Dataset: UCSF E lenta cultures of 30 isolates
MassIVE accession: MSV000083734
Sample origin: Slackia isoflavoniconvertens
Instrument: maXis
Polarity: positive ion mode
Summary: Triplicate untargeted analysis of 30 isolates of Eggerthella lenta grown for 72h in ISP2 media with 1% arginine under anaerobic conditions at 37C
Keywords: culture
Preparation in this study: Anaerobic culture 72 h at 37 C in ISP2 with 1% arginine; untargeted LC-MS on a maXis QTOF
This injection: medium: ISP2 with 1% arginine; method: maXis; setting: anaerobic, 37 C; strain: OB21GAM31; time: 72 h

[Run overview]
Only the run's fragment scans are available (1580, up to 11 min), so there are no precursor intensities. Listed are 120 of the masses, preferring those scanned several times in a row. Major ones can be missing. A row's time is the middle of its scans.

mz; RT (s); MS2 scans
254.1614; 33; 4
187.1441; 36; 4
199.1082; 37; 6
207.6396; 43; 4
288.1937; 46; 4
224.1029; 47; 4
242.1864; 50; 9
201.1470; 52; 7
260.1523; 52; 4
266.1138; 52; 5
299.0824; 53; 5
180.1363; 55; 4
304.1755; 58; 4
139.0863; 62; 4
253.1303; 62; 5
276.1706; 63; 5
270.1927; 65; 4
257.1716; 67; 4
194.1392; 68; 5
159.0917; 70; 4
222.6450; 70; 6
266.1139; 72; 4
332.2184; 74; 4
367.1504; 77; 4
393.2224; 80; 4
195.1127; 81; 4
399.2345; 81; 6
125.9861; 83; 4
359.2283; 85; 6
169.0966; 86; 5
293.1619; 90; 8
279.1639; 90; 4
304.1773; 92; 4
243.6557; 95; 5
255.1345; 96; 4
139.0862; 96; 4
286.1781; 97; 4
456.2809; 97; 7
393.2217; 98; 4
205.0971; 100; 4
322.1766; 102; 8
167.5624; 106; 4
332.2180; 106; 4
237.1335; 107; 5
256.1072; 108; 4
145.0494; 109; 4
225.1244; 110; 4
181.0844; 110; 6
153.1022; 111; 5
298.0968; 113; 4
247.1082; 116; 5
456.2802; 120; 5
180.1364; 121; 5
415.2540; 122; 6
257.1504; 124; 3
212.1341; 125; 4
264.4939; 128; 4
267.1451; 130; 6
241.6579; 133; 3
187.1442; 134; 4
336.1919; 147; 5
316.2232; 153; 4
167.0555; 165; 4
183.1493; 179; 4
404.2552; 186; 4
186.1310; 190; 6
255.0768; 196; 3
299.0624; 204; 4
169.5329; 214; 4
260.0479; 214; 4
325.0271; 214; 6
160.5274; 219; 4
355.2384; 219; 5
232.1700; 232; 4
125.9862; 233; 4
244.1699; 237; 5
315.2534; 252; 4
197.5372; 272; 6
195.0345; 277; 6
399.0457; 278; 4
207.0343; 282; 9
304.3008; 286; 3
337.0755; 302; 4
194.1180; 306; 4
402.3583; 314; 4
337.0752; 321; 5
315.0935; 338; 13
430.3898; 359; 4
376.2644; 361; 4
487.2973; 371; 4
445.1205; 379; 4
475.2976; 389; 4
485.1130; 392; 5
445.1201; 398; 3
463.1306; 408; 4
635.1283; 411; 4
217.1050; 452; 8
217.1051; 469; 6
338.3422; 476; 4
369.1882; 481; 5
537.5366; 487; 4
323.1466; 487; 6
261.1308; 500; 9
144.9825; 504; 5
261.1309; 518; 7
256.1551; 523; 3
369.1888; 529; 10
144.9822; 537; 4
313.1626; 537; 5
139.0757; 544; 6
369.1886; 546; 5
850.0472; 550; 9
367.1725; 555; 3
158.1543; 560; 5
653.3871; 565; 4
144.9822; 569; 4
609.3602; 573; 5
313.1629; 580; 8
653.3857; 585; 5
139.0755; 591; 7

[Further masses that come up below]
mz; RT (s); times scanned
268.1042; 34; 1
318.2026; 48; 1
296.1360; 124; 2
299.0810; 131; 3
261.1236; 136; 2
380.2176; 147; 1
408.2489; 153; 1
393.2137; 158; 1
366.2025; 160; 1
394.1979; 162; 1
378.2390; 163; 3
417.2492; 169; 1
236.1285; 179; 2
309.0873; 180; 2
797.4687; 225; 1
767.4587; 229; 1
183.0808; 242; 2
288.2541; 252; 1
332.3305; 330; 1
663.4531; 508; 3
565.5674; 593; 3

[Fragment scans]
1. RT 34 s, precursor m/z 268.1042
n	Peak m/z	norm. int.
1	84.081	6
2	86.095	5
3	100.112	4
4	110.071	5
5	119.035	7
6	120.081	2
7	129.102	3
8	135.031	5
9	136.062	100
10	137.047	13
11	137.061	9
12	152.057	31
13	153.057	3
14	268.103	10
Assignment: Mass differences fit C5H8O4 to 136.062. Assigned product ions: 152.057 C5H6N5O+, 137.047 C5H5N4O+, 136.062 C5H6N5+, 84.081 C5H10N+. Likely Adenosine, Nc1ncnc2c1ncn2C1OC(CO)C(O)C1O (C10H13N5O4, [M+H]+). Class: Purine nucleosides.
Chance of each structure for C10H13N5O4 [M+H]+:
Adenosine, Nc1ncnc2c1ncn2C1OC(CO)C(O)C1O: 0.75
none of these: 0.25

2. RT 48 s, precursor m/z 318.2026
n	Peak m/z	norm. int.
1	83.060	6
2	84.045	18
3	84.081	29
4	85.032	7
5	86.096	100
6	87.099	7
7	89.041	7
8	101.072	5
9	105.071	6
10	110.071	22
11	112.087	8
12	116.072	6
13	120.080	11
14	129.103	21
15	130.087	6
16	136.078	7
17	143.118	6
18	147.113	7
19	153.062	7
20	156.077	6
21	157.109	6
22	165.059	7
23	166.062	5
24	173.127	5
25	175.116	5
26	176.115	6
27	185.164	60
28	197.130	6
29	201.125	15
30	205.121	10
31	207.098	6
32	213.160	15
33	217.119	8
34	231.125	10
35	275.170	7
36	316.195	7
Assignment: Fragments: 185.164 C10H21N2O+, 86.096 C5H12N+. Tentatively Ile-Val-Ser, CCC(C)C(N)C(=O)NC(C(=O)NC(CO)C(=O)O)C(C)C or a related isomer (C14H27N3O5, [M+H]+).
Chance of each structure for C14H27N3O5 [M+H]+:
Ile-Val-Ser, CCC(C)C(N)C(=O)NC(C(=O)NC(CO)C(=O)O)C(C)C: 0.06
Leu-Val-Ser, CC(C)CC(N)C(=O)NC(C(=O)NC(CO)C(=O)O)C(C)C: 0.05
Val-Leu-Ser, CC(C)CC(NC(=O)C(N)C(C)C)C(=O)NC(CO)C(=O)O: 0.04
none of these: 0.85

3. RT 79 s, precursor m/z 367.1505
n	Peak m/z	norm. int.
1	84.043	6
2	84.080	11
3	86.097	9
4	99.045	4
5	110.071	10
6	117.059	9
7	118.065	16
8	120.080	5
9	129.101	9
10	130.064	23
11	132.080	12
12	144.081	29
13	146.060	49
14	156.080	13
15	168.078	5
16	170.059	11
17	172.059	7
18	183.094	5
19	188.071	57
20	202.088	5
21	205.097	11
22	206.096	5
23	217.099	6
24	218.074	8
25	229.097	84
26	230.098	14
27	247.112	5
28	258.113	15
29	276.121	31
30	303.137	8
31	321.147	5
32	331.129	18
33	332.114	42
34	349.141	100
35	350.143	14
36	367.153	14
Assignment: Mass differences fit H2O to 349.141, H2O + NH3 to 332.114, 2 H2O to 331.129, C6H10O5 to 205.097. Fragments: 349.141 C17H21N2O6+, 229.097 C13H13N2O2+, 188.071 C11H10NO2+. Likely 1-beta-D-Glucopyranosyl-L-tryptophan, NC(Cc1cn(C2OC(CO)C(O)C(O)C2O)c2ccccc12)C(=O)O or a close isomer (C17H22N2O7, [M+H]+).

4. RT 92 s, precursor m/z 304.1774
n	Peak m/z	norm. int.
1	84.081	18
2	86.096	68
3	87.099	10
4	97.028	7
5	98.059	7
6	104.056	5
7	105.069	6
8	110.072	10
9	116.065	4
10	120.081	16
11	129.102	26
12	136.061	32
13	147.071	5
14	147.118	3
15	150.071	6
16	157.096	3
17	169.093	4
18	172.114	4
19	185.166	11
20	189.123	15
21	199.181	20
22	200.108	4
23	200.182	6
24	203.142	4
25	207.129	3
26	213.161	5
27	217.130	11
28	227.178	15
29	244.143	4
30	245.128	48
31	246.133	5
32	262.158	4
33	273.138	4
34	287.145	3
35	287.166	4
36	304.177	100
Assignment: Likely N=C(N)NCCCC1NC(=O)C(Cc2ccccc2)NC1=O or a close isomer (C15H21N5O2, [M+H]+). Class: Carboxylic acids and derivatives. A better scan would help confirm this.

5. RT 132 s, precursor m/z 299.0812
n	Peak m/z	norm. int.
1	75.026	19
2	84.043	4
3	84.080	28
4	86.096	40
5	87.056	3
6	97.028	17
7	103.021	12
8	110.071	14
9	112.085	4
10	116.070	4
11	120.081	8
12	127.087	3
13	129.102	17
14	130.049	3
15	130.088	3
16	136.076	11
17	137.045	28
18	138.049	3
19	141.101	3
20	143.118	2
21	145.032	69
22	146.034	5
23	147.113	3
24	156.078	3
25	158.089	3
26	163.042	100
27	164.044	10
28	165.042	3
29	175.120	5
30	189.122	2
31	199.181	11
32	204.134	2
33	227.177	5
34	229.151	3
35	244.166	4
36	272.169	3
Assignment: Assigned ions: 163.042 C6H11O3S+, 145.032 C6H9O2S+, 137.045 C5H5N4O+, 86.096 C5H12N+, 84.080 C5H10N+, 75.026 C3H7S+. Likely 5'-Methylthioinosine, CSCC1OC(n2cnc3c(=O)[nH]cnc32)C(O)C1O (C11H14N4O4S, [M+H]+).
Chance of each structure for C11H14N4O4S [M+H]+:
5'-Methylthioinosine, CSCC1OC(n2cnc3c(=O)[nH]cnc32)C(O)C1O: 0.75
none of these: 0.25

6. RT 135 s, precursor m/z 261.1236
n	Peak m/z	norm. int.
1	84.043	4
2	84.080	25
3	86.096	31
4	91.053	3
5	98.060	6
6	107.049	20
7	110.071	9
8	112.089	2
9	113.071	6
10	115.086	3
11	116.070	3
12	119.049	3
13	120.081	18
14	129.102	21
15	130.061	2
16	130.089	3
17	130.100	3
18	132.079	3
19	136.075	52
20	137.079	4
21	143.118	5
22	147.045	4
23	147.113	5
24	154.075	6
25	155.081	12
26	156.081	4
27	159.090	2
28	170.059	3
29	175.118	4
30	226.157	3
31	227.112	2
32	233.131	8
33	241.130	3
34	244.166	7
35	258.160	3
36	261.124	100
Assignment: Assigned product ions: 136.075 C8H10NO+, 86.096 C5H12N+, 84.080 C5H10N+. Tentatively cyclo(tyrosyl-prolyl), O=C1NC(Cc2ccc(O)cc2)C(=O)N2CCCC12 or a related isomer (C14H16N2O3, [M+H]+). Class: Carboxylic acids and derivatives.

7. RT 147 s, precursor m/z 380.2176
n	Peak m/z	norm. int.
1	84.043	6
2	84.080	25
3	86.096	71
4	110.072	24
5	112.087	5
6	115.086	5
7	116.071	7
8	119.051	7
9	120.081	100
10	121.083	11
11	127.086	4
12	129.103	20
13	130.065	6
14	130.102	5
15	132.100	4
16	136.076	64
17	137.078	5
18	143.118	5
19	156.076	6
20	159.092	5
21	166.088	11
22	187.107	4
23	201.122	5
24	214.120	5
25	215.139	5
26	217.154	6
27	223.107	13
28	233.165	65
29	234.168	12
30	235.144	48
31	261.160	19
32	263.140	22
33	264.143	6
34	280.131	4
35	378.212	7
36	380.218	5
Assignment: Peaks explained: 120.081 C8H10N+, 86.096 C5H12N+. Tentatively Leu-Phe-Thr, CC(C)CC(N)C(=O)NC(Cc1ccccc1)C(=O)NC(C(=O)O)C(C)O or a related isomer (C19H29N3O5, [M+H]+).
Chance of each structure for C19H29N3O5 [M+H]+:
Leu-Phe-Thr, CC(C)CC(N)C(=O)NC(Cc1ccccc1)C(=O)NC(C(=O)O)C(C)O: 0.10
none of these: 0.90

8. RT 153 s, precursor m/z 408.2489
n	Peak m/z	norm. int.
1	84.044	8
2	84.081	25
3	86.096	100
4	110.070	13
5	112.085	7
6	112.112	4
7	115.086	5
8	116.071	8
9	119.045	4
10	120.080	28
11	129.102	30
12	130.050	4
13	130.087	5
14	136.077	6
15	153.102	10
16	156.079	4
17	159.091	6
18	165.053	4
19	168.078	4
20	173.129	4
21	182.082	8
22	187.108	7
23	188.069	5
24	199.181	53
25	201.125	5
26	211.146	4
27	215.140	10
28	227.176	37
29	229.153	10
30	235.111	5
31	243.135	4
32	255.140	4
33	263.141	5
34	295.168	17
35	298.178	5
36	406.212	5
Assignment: Likely Leu-Leu-Tyr, CC(C)CC(N)C(=O)NC(CC(C)C)C(=O)NC(Cc1ccc(O)cc1)C(=O)O or a close isomer (C21H33N3O5, [M+H]+).
Chance of each structure for C21H33N3O5 [M+H]+:
Leu-Leu-Tyr, CC(C)CC(N)C(=O)NC(CC(C)C)C(=O)NC(Cc1ccc(O)cc1)C(=O)O: 0.07
Leu-Ile-Tyr, CCC(C)C(NC(=O)C(N)CC(C)C)C(=O)NC(Cc1ccc(O)cc1)C(=O)O: 0.05
Ile-Leu-Tyr, CCC(C)C(N)C(=O)NC(CC(C)C)C(=O)NC(Cc1ccc(O)cc1)C(=O)O: 0.03
none of these: 0.85

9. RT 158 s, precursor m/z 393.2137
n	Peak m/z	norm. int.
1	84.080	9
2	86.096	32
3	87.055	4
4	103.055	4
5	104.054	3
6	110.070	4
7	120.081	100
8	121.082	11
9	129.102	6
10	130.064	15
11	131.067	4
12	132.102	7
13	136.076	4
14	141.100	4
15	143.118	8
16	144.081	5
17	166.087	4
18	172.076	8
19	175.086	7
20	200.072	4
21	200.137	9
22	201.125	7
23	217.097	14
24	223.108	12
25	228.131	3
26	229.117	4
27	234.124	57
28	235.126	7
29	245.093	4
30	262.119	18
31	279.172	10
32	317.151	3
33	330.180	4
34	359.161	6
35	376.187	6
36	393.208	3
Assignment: Fragment formulas: 234.124 C12H16N3O2+, 120.081 C8H10N+. Tentatively Asn-Phe-Leu, CC(C)CC(NC(=O)C(Cc1ccccc1)NC(=O)C(N)CC(N)=O)C(=O)O or a related isomer (C19H28N4O5, [M+H]+). Class: Polypeptides.
Chance of each structure for C19H28N4O5 [M+H]+:
Asn-Phe-Leu, CC(C)CC(NC(=O)C(Cc1ccccc1)NC(=O)C(N)CC(N)=O)C(=O)O: 0.32
Asn-Phe-Ile, CCC(C)C(NC(=O)C(Cc1ccccc1)NC(=O)C(N)CC(N)=O)C(=O)O: 0.09
none of these: 0.59

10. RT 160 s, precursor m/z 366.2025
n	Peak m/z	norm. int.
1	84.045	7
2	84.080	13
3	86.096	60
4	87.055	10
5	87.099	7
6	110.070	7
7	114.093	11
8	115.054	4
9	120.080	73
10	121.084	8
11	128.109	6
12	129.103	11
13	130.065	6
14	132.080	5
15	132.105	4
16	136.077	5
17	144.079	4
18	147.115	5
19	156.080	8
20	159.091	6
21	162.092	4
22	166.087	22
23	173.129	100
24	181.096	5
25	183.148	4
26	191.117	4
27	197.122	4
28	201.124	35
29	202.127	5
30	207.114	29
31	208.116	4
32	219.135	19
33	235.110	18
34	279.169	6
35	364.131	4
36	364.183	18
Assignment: Assigned product ions: 219.135 C9H19N2O4+, 207.114 C11H15N2O2+, 201.124 C9H17N2O3+, 173.129 C8H17N2O2+, 166.087 C9H12NO2+, 86.096 C5H12N+. Tentatively Leu-Ser-Phe, CC(C)CC(N)C(=O)NC(CO)C(=O)NC(Cc1ccccc1)C(=O)O or a related isomer (C18H27N3O5, [M+H]+). Class: Polypeptides.

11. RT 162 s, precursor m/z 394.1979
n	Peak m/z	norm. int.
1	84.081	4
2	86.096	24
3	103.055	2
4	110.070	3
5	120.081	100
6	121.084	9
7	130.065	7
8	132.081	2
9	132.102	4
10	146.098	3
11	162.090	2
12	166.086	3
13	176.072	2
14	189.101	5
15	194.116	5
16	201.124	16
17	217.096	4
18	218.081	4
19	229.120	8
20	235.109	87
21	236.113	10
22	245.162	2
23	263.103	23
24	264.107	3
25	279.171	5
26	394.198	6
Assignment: Peaks explained: 263.103 C13H15N2O4+, 235.109 C12H15N2O3+, 120.081 C8H10N+, 86.096 C5H12N+. Tentatively Leu-Phe-Asp, CC(C)CC(N)C(=O)NC(Cc1ccccc1)C(=O)NC(CC(=O)O)C(=O)O or a related isomer (C19H27N3O6, [M+H]+).

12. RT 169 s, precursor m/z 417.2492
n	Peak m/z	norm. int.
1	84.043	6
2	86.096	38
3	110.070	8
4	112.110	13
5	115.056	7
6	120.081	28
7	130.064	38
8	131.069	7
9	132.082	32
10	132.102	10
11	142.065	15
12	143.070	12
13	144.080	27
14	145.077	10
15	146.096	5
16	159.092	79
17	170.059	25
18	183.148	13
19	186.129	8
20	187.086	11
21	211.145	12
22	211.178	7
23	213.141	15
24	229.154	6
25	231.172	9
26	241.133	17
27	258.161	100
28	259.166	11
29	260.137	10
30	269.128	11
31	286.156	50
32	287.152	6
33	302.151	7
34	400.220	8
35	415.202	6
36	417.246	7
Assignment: Peaks explained: 286.156 C16H20N3O2+, 258.161 C15H20N3O+, 159.092 C10H11N2+, 132.082 C9H10N+, 120.081 C8H10N+, 86.096 C5H12N+. Tentatively CCC(C)C(NC(=O)C(NC(=O)C(N)Cc1c[nH]c2ccccc12)C(C)C)C(=O)O or a related isomer (C22H32N4O4, [M+H]+).
Chance of each structure for C22H32N4O4 [M+H]+:
CCC(C)C(NC(=O)C(NC(=O)C(N)Cc1c[nH]c2ccccc12)C(C)C)C(=O)O: 0.37
CC(C)CC(NC(=O)C(NC(=O)C(N)Cc1c[nH]c2ccccc12)C(C)C)C(=O)O: 0.17
none of these: 0.46

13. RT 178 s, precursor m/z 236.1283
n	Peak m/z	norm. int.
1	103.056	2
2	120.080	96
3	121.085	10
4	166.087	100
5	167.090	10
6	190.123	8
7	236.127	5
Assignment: Diagnostic: 120.080 phenylalanine immonium. Neutral formula C13H17NO3 ([M+H]+); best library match Phe-C4:0, SMILES CCCC(=O)NC(Cc1ccccc1)C(=O)O. Stereochemistry is not determined.

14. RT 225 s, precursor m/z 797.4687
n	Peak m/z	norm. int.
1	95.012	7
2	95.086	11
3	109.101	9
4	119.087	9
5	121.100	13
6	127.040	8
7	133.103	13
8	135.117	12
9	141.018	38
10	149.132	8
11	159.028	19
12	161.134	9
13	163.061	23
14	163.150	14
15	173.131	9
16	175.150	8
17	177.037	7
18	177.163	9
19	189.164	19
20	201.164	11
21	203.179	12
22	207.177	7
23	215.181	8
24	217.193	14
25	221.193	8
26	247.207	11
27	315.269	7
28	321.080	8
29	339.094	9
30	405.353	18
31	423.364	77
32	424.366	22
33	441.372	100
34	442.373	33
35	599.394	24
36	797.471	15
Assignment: Assigned product ions: 599.394 C36H55O7+, 441.372 C30H49O2+, 423.364 C30H47O+, 141.018 C6H5O4+. Tentatively Soyasaponin III, CC1(C)CC(O)C2(C)CCC3(C)C(=CCC4C5(C)CCC(OC6OC(C(=O)O)C(O)C(O)C6OC6OC(CO)C(O)C(O)C6O)C(C)(CO)C5CCC43C)C2C1 or a related isomer (C42H68O14, [M+H]+). Class: Prenol lipids.

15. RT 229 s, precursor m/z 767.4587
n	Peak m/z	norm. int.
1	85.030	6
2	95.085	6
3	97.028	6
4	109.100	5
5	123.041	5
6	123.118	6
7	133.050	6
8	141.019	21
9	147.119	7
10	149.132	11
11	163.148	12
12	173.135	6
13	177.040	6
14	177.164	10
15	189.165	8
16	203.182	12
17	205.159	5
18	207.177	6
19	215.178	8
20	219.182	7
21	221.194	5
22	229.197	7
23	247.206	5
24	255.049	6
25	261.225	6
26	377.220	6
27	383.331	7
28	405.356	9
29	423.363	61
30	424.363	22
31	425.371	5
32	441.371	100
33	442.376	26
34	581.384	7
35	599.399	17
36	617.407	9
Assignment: Assigned ions: 441.371 C30H49O2+, 423.363 C30H47O+, 163.148 C12H19+, 141.019 C6H5O4+. Likely Soyasaponin IV, CC1(C)CC(O)C2(C)CCC3(C)C(=CCC4C5(C)CCC(OC6OC(C(=O)O)C(O)C(O)C6OC6OCC(O)C(O)C6O)C(C)(CO)C5CCC43C)C2C1 or a close isomer (C41H66O13, [M+H]+).
Chance of each structure for C41H66O13 [M+H]+:
Soyasaponin IV, CC1(C)CC(O)C2(C)CCC3(C)C(=CCC4C5(C)CCC(OC6OC(C(=O)O)C(O)C(O)C6OC6OCC(O)C(O)C6O)C(C)(CO)C5CCC43C)C2C1: 0.30
CC1(C)CC(O)C2(C)CCC3(C)C(=CCC4C5(C)CCC(OC6OC(C(=O)O)C(O)C(O)C6OC6OC(CO)C(O)C6O)C(C)(CO)C5CCC43C)C2C1: 0.05
none of these: 0.65

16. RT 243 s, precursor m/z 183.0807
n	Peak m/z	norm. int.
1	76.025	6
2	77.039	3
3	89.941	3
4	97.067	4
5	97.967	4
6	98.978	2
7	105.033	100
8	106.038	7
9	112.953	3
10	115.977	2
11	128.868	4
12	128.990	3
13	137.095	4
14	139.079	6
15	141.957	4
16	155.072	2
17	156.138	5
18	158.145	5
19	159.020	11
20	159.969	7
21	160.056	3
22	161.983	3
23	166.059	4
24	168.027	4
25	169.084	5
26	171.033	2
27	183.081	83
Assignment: Mass differences fit C6H6 to 105.033. Tentatively Benzophenone, O=C(c1ccccc1)c1ccccc1 (C13H10O, [M+H]+). Class: Benzene and substituted derivatives.
Chance of each structure for C13H10O [M+H]+:
Benzophenone, O=C(c1ccccc1)c1ccccc1: 0.61
none of these: 0.39

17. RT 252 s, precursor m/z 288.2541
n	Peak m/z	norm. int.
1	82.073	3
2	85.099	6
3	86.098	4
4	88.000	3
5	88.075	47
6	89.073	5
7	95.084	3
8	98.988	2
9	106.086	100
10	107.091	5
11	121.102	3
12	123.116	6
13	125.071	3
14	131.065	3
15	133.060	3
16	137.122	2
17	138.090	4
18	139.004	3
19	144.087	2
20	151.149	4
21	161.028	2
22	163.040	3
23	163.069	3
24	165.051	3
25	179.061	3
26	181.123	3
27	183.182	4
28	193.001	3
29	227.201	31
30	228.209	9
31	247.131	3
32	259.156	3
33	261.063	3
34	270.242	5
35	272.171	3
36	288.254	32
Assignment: Neutral losses: H2O (water) to 270.242. Level 3: C16H33NO3 | [M+H]+ | Lauryl diethanolamide or isomer | CCCCCCCCCCCC(=O)N(CCO)CCO Chain, branch and double-bond positions are not determined. Class: Lipids and lipid-like molecules > Fatty Acyls.

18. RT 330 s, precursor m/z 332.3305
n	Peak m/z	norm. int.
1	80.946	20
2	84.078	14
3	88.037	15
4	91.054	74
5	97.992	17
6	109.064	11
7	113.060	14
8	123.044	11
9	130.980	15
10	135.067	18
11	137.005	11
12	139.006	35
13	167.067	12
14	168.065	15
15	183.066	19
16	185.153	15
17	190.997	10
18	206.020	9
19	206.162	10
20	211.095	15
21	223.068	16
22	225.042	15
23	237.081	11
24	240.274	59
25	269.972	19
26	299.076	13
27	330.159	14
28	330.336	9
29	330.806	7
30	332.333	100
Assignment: Tentatively Benzyl-dimethyl-tetradecylammonium, CCCCCCCCCCCCCC[N+](C)(C)Cc1ccccc1 or a related isomer (C23H42N, [M]+). Much of the strong signal is not assigned to this ion.

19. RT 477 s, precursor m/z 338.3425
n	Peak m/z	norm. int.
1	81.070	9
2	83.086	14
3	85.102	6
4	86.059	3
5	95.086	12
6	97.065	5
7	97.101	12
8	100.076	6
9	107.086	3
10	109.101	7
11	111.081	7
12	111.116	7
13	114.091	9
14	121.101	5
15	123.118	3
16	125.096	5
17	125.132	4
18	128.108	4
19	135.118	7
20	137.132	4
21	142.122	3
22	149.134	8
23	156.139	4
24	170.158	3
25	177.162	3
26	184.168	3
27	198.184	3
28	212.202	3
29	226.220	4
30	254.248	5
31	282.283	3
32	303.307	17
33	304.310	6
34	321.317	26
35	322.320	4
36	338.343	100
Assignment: Peaks explained: 321.317 C22H41O+, 303.307 C22H39+, 97.101 C7H13+, 83.086 C6H11+. FA 22:1 amide, C22H43NO, [M+H]+ (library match). Double-bond position and branching are not determined. Compound class: fatty acid amide.

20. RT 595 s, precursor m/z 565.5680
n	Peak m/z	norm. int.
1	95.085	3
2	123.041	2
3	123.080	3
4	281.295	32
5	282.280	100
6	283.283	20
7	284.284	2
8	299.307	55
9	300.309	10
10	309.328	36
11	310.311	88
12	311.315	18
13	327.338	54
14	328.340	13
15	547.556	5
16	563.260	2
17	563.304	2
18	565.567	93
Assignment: Fragment formulas: 310.311 C20H40NO+, 299.307 C18H39N2O+, 282.280 C18H36NO+. Likely N-[2-(hexadecanoylamino)ethyl]octadecanamide, CCCCCCCCCCCCCCCCCC(=O)NCCNC(=O)CCCCCCCCCCCCCCC or a close isomer (C36H72N2O2, [M+H]+). Class: Fatty Acyls.

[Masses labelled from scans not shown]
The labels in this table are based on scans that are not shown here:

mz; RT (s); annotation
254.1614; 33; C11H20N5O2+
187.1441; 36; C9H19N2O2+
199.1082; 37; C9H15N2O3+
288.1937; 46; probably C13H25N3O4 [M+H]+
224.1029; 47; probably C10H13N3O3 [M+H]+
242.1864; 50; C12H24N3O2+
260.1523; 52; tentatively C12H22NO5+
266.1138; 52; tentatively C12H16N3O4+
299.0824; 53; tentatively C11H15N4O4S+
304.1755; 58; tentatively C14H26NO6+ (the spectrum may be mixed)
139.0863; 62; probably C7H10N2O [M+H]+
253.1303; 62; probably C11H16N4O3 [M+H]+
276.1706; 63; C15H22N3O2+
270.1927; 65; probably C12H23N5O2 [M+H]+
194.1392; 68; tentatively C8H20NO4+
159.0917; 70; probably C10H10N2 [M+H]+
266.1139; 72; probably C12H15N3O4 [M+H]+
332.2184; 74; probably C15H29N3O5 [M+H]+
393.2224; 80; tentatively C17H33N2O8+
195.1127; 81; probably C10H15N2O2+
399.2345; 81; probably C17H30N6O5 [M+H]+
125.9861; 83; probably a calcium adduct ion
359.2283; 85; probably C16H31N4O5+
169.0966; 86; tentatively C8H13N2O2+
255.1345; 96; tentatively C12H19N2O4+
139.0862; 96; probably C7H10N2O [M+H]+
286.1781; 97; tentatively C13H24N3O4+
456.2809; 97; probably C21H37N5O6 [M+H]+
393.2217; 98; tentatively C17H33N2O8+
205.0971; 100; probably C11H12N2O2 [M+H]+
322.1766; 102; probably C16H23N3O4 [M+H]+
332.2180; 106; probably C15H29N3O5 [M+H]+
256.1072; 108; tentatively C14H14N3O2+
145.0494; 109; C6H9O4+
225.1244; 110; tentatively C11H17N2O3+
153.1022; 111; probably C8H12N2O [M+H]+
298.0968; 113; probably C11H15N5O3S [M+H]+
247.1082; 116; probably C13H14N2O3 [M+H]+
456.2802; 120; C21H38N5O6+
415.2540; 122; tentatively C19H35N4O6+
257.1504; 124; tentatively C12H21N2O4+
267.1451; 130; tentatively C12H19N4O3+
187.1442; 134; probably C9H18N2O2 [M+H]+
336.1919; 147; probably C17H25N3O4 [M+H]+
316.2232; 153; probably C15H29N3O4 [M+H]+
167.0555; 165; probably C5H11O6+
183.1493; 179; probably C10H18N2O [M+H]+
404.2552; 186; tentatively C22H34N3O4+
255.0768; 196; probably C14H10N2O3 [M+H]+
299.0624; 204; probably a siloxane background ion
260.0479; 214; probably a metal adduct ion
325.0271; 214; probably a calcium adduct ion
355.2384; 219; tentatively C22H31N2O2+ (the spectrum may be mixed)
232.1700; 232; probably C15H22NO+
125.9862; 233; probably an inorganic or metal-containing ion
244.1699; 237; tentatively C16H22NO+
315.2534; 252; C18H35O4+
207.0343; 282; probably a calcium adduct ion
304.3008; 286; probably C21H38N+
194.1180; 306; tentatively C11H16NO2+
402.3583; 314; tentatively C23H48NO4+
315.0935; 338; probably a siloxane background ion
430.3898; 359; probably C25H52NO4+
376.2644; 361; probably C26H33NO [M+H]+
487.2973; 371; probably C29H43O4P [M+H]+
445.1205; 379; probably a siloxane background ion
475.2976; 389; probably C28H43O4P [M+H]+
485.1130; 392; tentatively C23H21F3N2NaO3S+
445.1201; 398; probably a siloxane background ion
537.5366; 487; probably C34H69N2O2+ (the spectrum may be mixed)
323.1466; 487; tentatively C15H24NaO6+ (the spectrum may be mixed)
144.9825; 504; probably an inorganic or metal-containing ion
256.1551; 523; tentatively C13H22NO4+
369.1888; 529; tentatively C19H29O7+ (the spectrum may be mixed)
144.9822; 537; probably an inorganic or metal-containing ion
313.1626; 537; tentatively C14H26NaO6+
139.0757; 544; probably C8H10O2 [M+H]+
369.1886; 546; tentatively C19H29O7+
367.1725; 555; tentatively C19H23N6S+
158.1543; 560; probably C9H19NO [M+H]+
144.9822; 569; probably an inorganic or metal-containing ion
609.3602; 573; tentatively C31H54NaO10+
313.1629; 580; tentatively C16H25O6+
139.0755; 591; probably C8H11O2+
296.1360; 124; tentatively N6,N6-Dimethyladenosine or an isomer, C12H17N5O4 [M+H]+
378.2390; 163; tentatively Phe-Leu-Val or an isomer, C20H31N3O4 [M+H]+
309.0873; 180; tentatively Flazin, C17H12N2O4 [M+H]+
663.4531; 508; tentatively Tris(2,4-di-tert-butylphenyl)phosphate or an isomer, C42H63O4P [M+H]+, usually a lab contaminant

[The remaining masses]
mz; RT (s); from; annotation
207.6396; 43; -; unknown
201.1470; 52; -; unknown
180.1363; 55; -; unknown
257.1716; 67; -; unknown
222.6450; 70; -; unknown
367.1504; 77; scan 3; likely 1-beta-D-Glucopyranosyl-L-tryptophan or an isomer, C17H22N2O7 [M+H]+
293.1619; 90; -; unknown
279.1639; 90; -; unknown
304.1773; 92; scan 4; likely N=C(N)NCCCC1NC(=O)C(Cc2ccccc2)NC1=O or an isomer, C15H21N5O2 [M+H]+
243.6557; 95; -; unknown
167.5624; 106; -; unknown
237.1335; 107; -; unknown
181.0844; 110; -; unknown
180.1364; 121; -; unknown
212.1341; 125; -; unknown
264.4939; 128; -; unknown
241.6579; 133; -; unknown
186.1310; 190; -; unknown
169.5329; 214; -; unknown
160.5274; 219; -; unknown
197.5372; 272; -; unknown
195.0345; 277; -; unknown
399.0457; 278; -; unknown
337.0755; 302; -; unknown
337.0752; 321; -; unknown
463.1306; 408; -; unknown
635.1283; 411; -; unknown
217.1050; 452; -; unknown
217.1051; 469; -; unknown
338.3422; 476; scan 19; putatively FA 22:1 amide, C22H43NO [M+H]+, usually a lab contaminant
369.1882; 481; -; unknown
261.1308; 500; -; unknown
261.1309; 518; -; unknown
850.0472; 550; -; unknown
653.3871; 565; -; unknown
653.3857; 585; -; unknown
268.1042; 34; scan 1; likely Adenosine, C10H13N5O4 [M+H]+
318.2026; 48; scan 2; tentatively Ile-Val-Ser or an isomer, C14H27N3O5 [M+H]+
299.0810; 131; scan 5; likely 5'-Methylthioinosine, C11H14N4O4S [M+H]+
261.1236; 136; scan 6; tentatively cyclo(tyrosyl-prolyl) or an isomer, C14H16N2O3 [M+H]+
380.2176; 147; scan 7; tentatively Leu-Phe-Thr or an isomer, C19H29N3O5 [M+H]+
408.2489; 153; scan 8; likely Leu-Leu-Tyr or an isomer, C21H33N3O5 [M+H]+
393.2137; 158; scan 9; tentatively Asn-Phe-Leu or an isomer, C19H28N4O5 [M+H]+
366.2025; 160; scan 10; tentatively Leu-Ser-Phe or an isomer, C18H27N3O5 [M+H]+
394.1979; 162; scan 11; tentatively Leu-Phe-Asp or an isomer, C19H27N3O6 [M+H]+
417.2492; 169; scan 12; tentatively CCC(C)C(NC(=O)C(NC(=O)C(N)Cc1c[nH]c2ccccc12)C(C)C)C(=O)O or an isomer, C22H32N4O4 [M+H]+
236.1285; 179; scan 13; putatively Phe-C4:0, C13H17NO3 [M+H]+
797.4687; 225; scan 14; tentatively Soyasaponin III or an isomer, C42H68O14 [M+H]+
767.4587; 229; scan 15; likely Soyasaponin IV or an isomer, C41H66O13 [M+H]+
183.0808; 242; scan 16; tentatively Benzophenone, C13H10O [M+H]+, usually a lab contaminant
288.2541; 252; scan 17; tentatively Lauryl diethanolamide or an isomer, C16H33NO3 [M+H]+, usually a lab contaminant
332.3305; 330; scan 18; tentatively Benzyl-dimethyl-tetradecylammonium or an isomer, C23H42N [M]+ (the spectrum may be mixed), usually a lab contaminant
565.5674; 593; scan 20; likely N-[2-(hexadecanoylamino)ethyl]octadecanamide or an isomer, C36H72N2O2 [M+H]+, usually a lab contaminant

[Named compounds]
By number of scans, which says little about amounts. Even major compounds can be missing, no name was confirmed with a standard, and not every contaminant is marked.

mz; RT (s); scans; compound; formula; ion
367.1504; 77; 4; likely 1-beta-D-Glucopyranosyl-L-tryptophan or an isomer; C17H22N2O7; [M+H]+
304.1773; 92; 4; likely N=C(N)NCCCC1NC(=O)C(Cc2ccccc2)NC1=O or an isomer; C15H21N5O2; [M+H]+
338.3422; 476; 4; putatively FA 22:1 amide, usually a lab contaminant; C22H43NO; [M+H]+
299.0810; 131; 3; likely 5'-Methylthioinosine; C11H14N4O4S; [M+H]+
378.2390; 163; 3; tentatively Phe-Leu-Val or an isomer; C20H31N3O4; [M+H]+
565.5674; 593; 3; likely N-[2-(hexadecanoylamino)ethyl]octadecanamide or an isomer, usually a lab contaminant; C36H72N2O2; [M+H]+
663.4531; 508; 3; tentatively Tris(2,4-di-tert-butylphenyl)phosphate or an isomer, usually a lab contaminant; C42H63O4P; [M+H]+
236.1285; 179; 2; putatively Phe-C4:0; C13H17NO3; [M+H]+
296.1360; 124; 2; tentatively N6,N6-Dimethyladenosine or an isomer; C12H17N5O4; [M+H]+
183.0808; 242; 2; tentatively Benzophenone, usually a lab contaminant; C13H10O; [M+H]+
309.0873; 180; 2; tentatively Flazin; C17H12N2O4; [M+H]+
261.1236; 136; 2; tentatively cyclo(tyrosyl-prolyl) or an isomer; C14H16N2O3; [M+H]+
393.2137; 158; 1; tentatively Asn-Phe-Leu or an isomer; C19H28N4O5; [M+H]+
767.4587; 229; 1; likely Soyasaponin IV or an isomer; C41H66O13; [M+H]+
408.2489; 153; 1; likely Leu-Leu-Tyr or an isomer; C21H33N3O5; [M+H]+
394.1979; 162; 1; tentatively Leu-Phe-Asp or an isomer; C19H27N3O6; [M+H]+
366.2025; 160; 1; tentatively Leu-Ser-Phe or an isomer; C18H27N3O5; [M+H]+
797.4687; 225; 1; tentatively Soyasaponin III or an isomer; C42H68O14; [M+H]+
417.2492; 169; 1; tentatively CCC(C)C(NC(=O)C(NC(=O)C(N)Cc1c[nH]c2ccccc12)C(C)C)C(=O)O or an isomer; C22H32N4O4; [M+H]+
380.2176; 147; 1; tentatively Leu-Phe-Thr or an isomer; C19H29N3O5; [M+H]+
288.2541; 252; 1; tentatively Lauryl diethanolamide or an isomer, usually a lab contaminant; C16H33NO3; [M+H]+
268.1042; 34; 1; likely Adenosine; C10H13N5O4; [M+H]+
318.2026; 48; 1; tentatively Ile-Val-Ser or an isomer; C14H27N3O5; [M+H]+
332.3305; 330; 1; tentatively Benzyl-dimethyl-tetradecylammonium or an isomer (the spectrum may be mixed), usually a lab contaminant; C23H42N; [M]+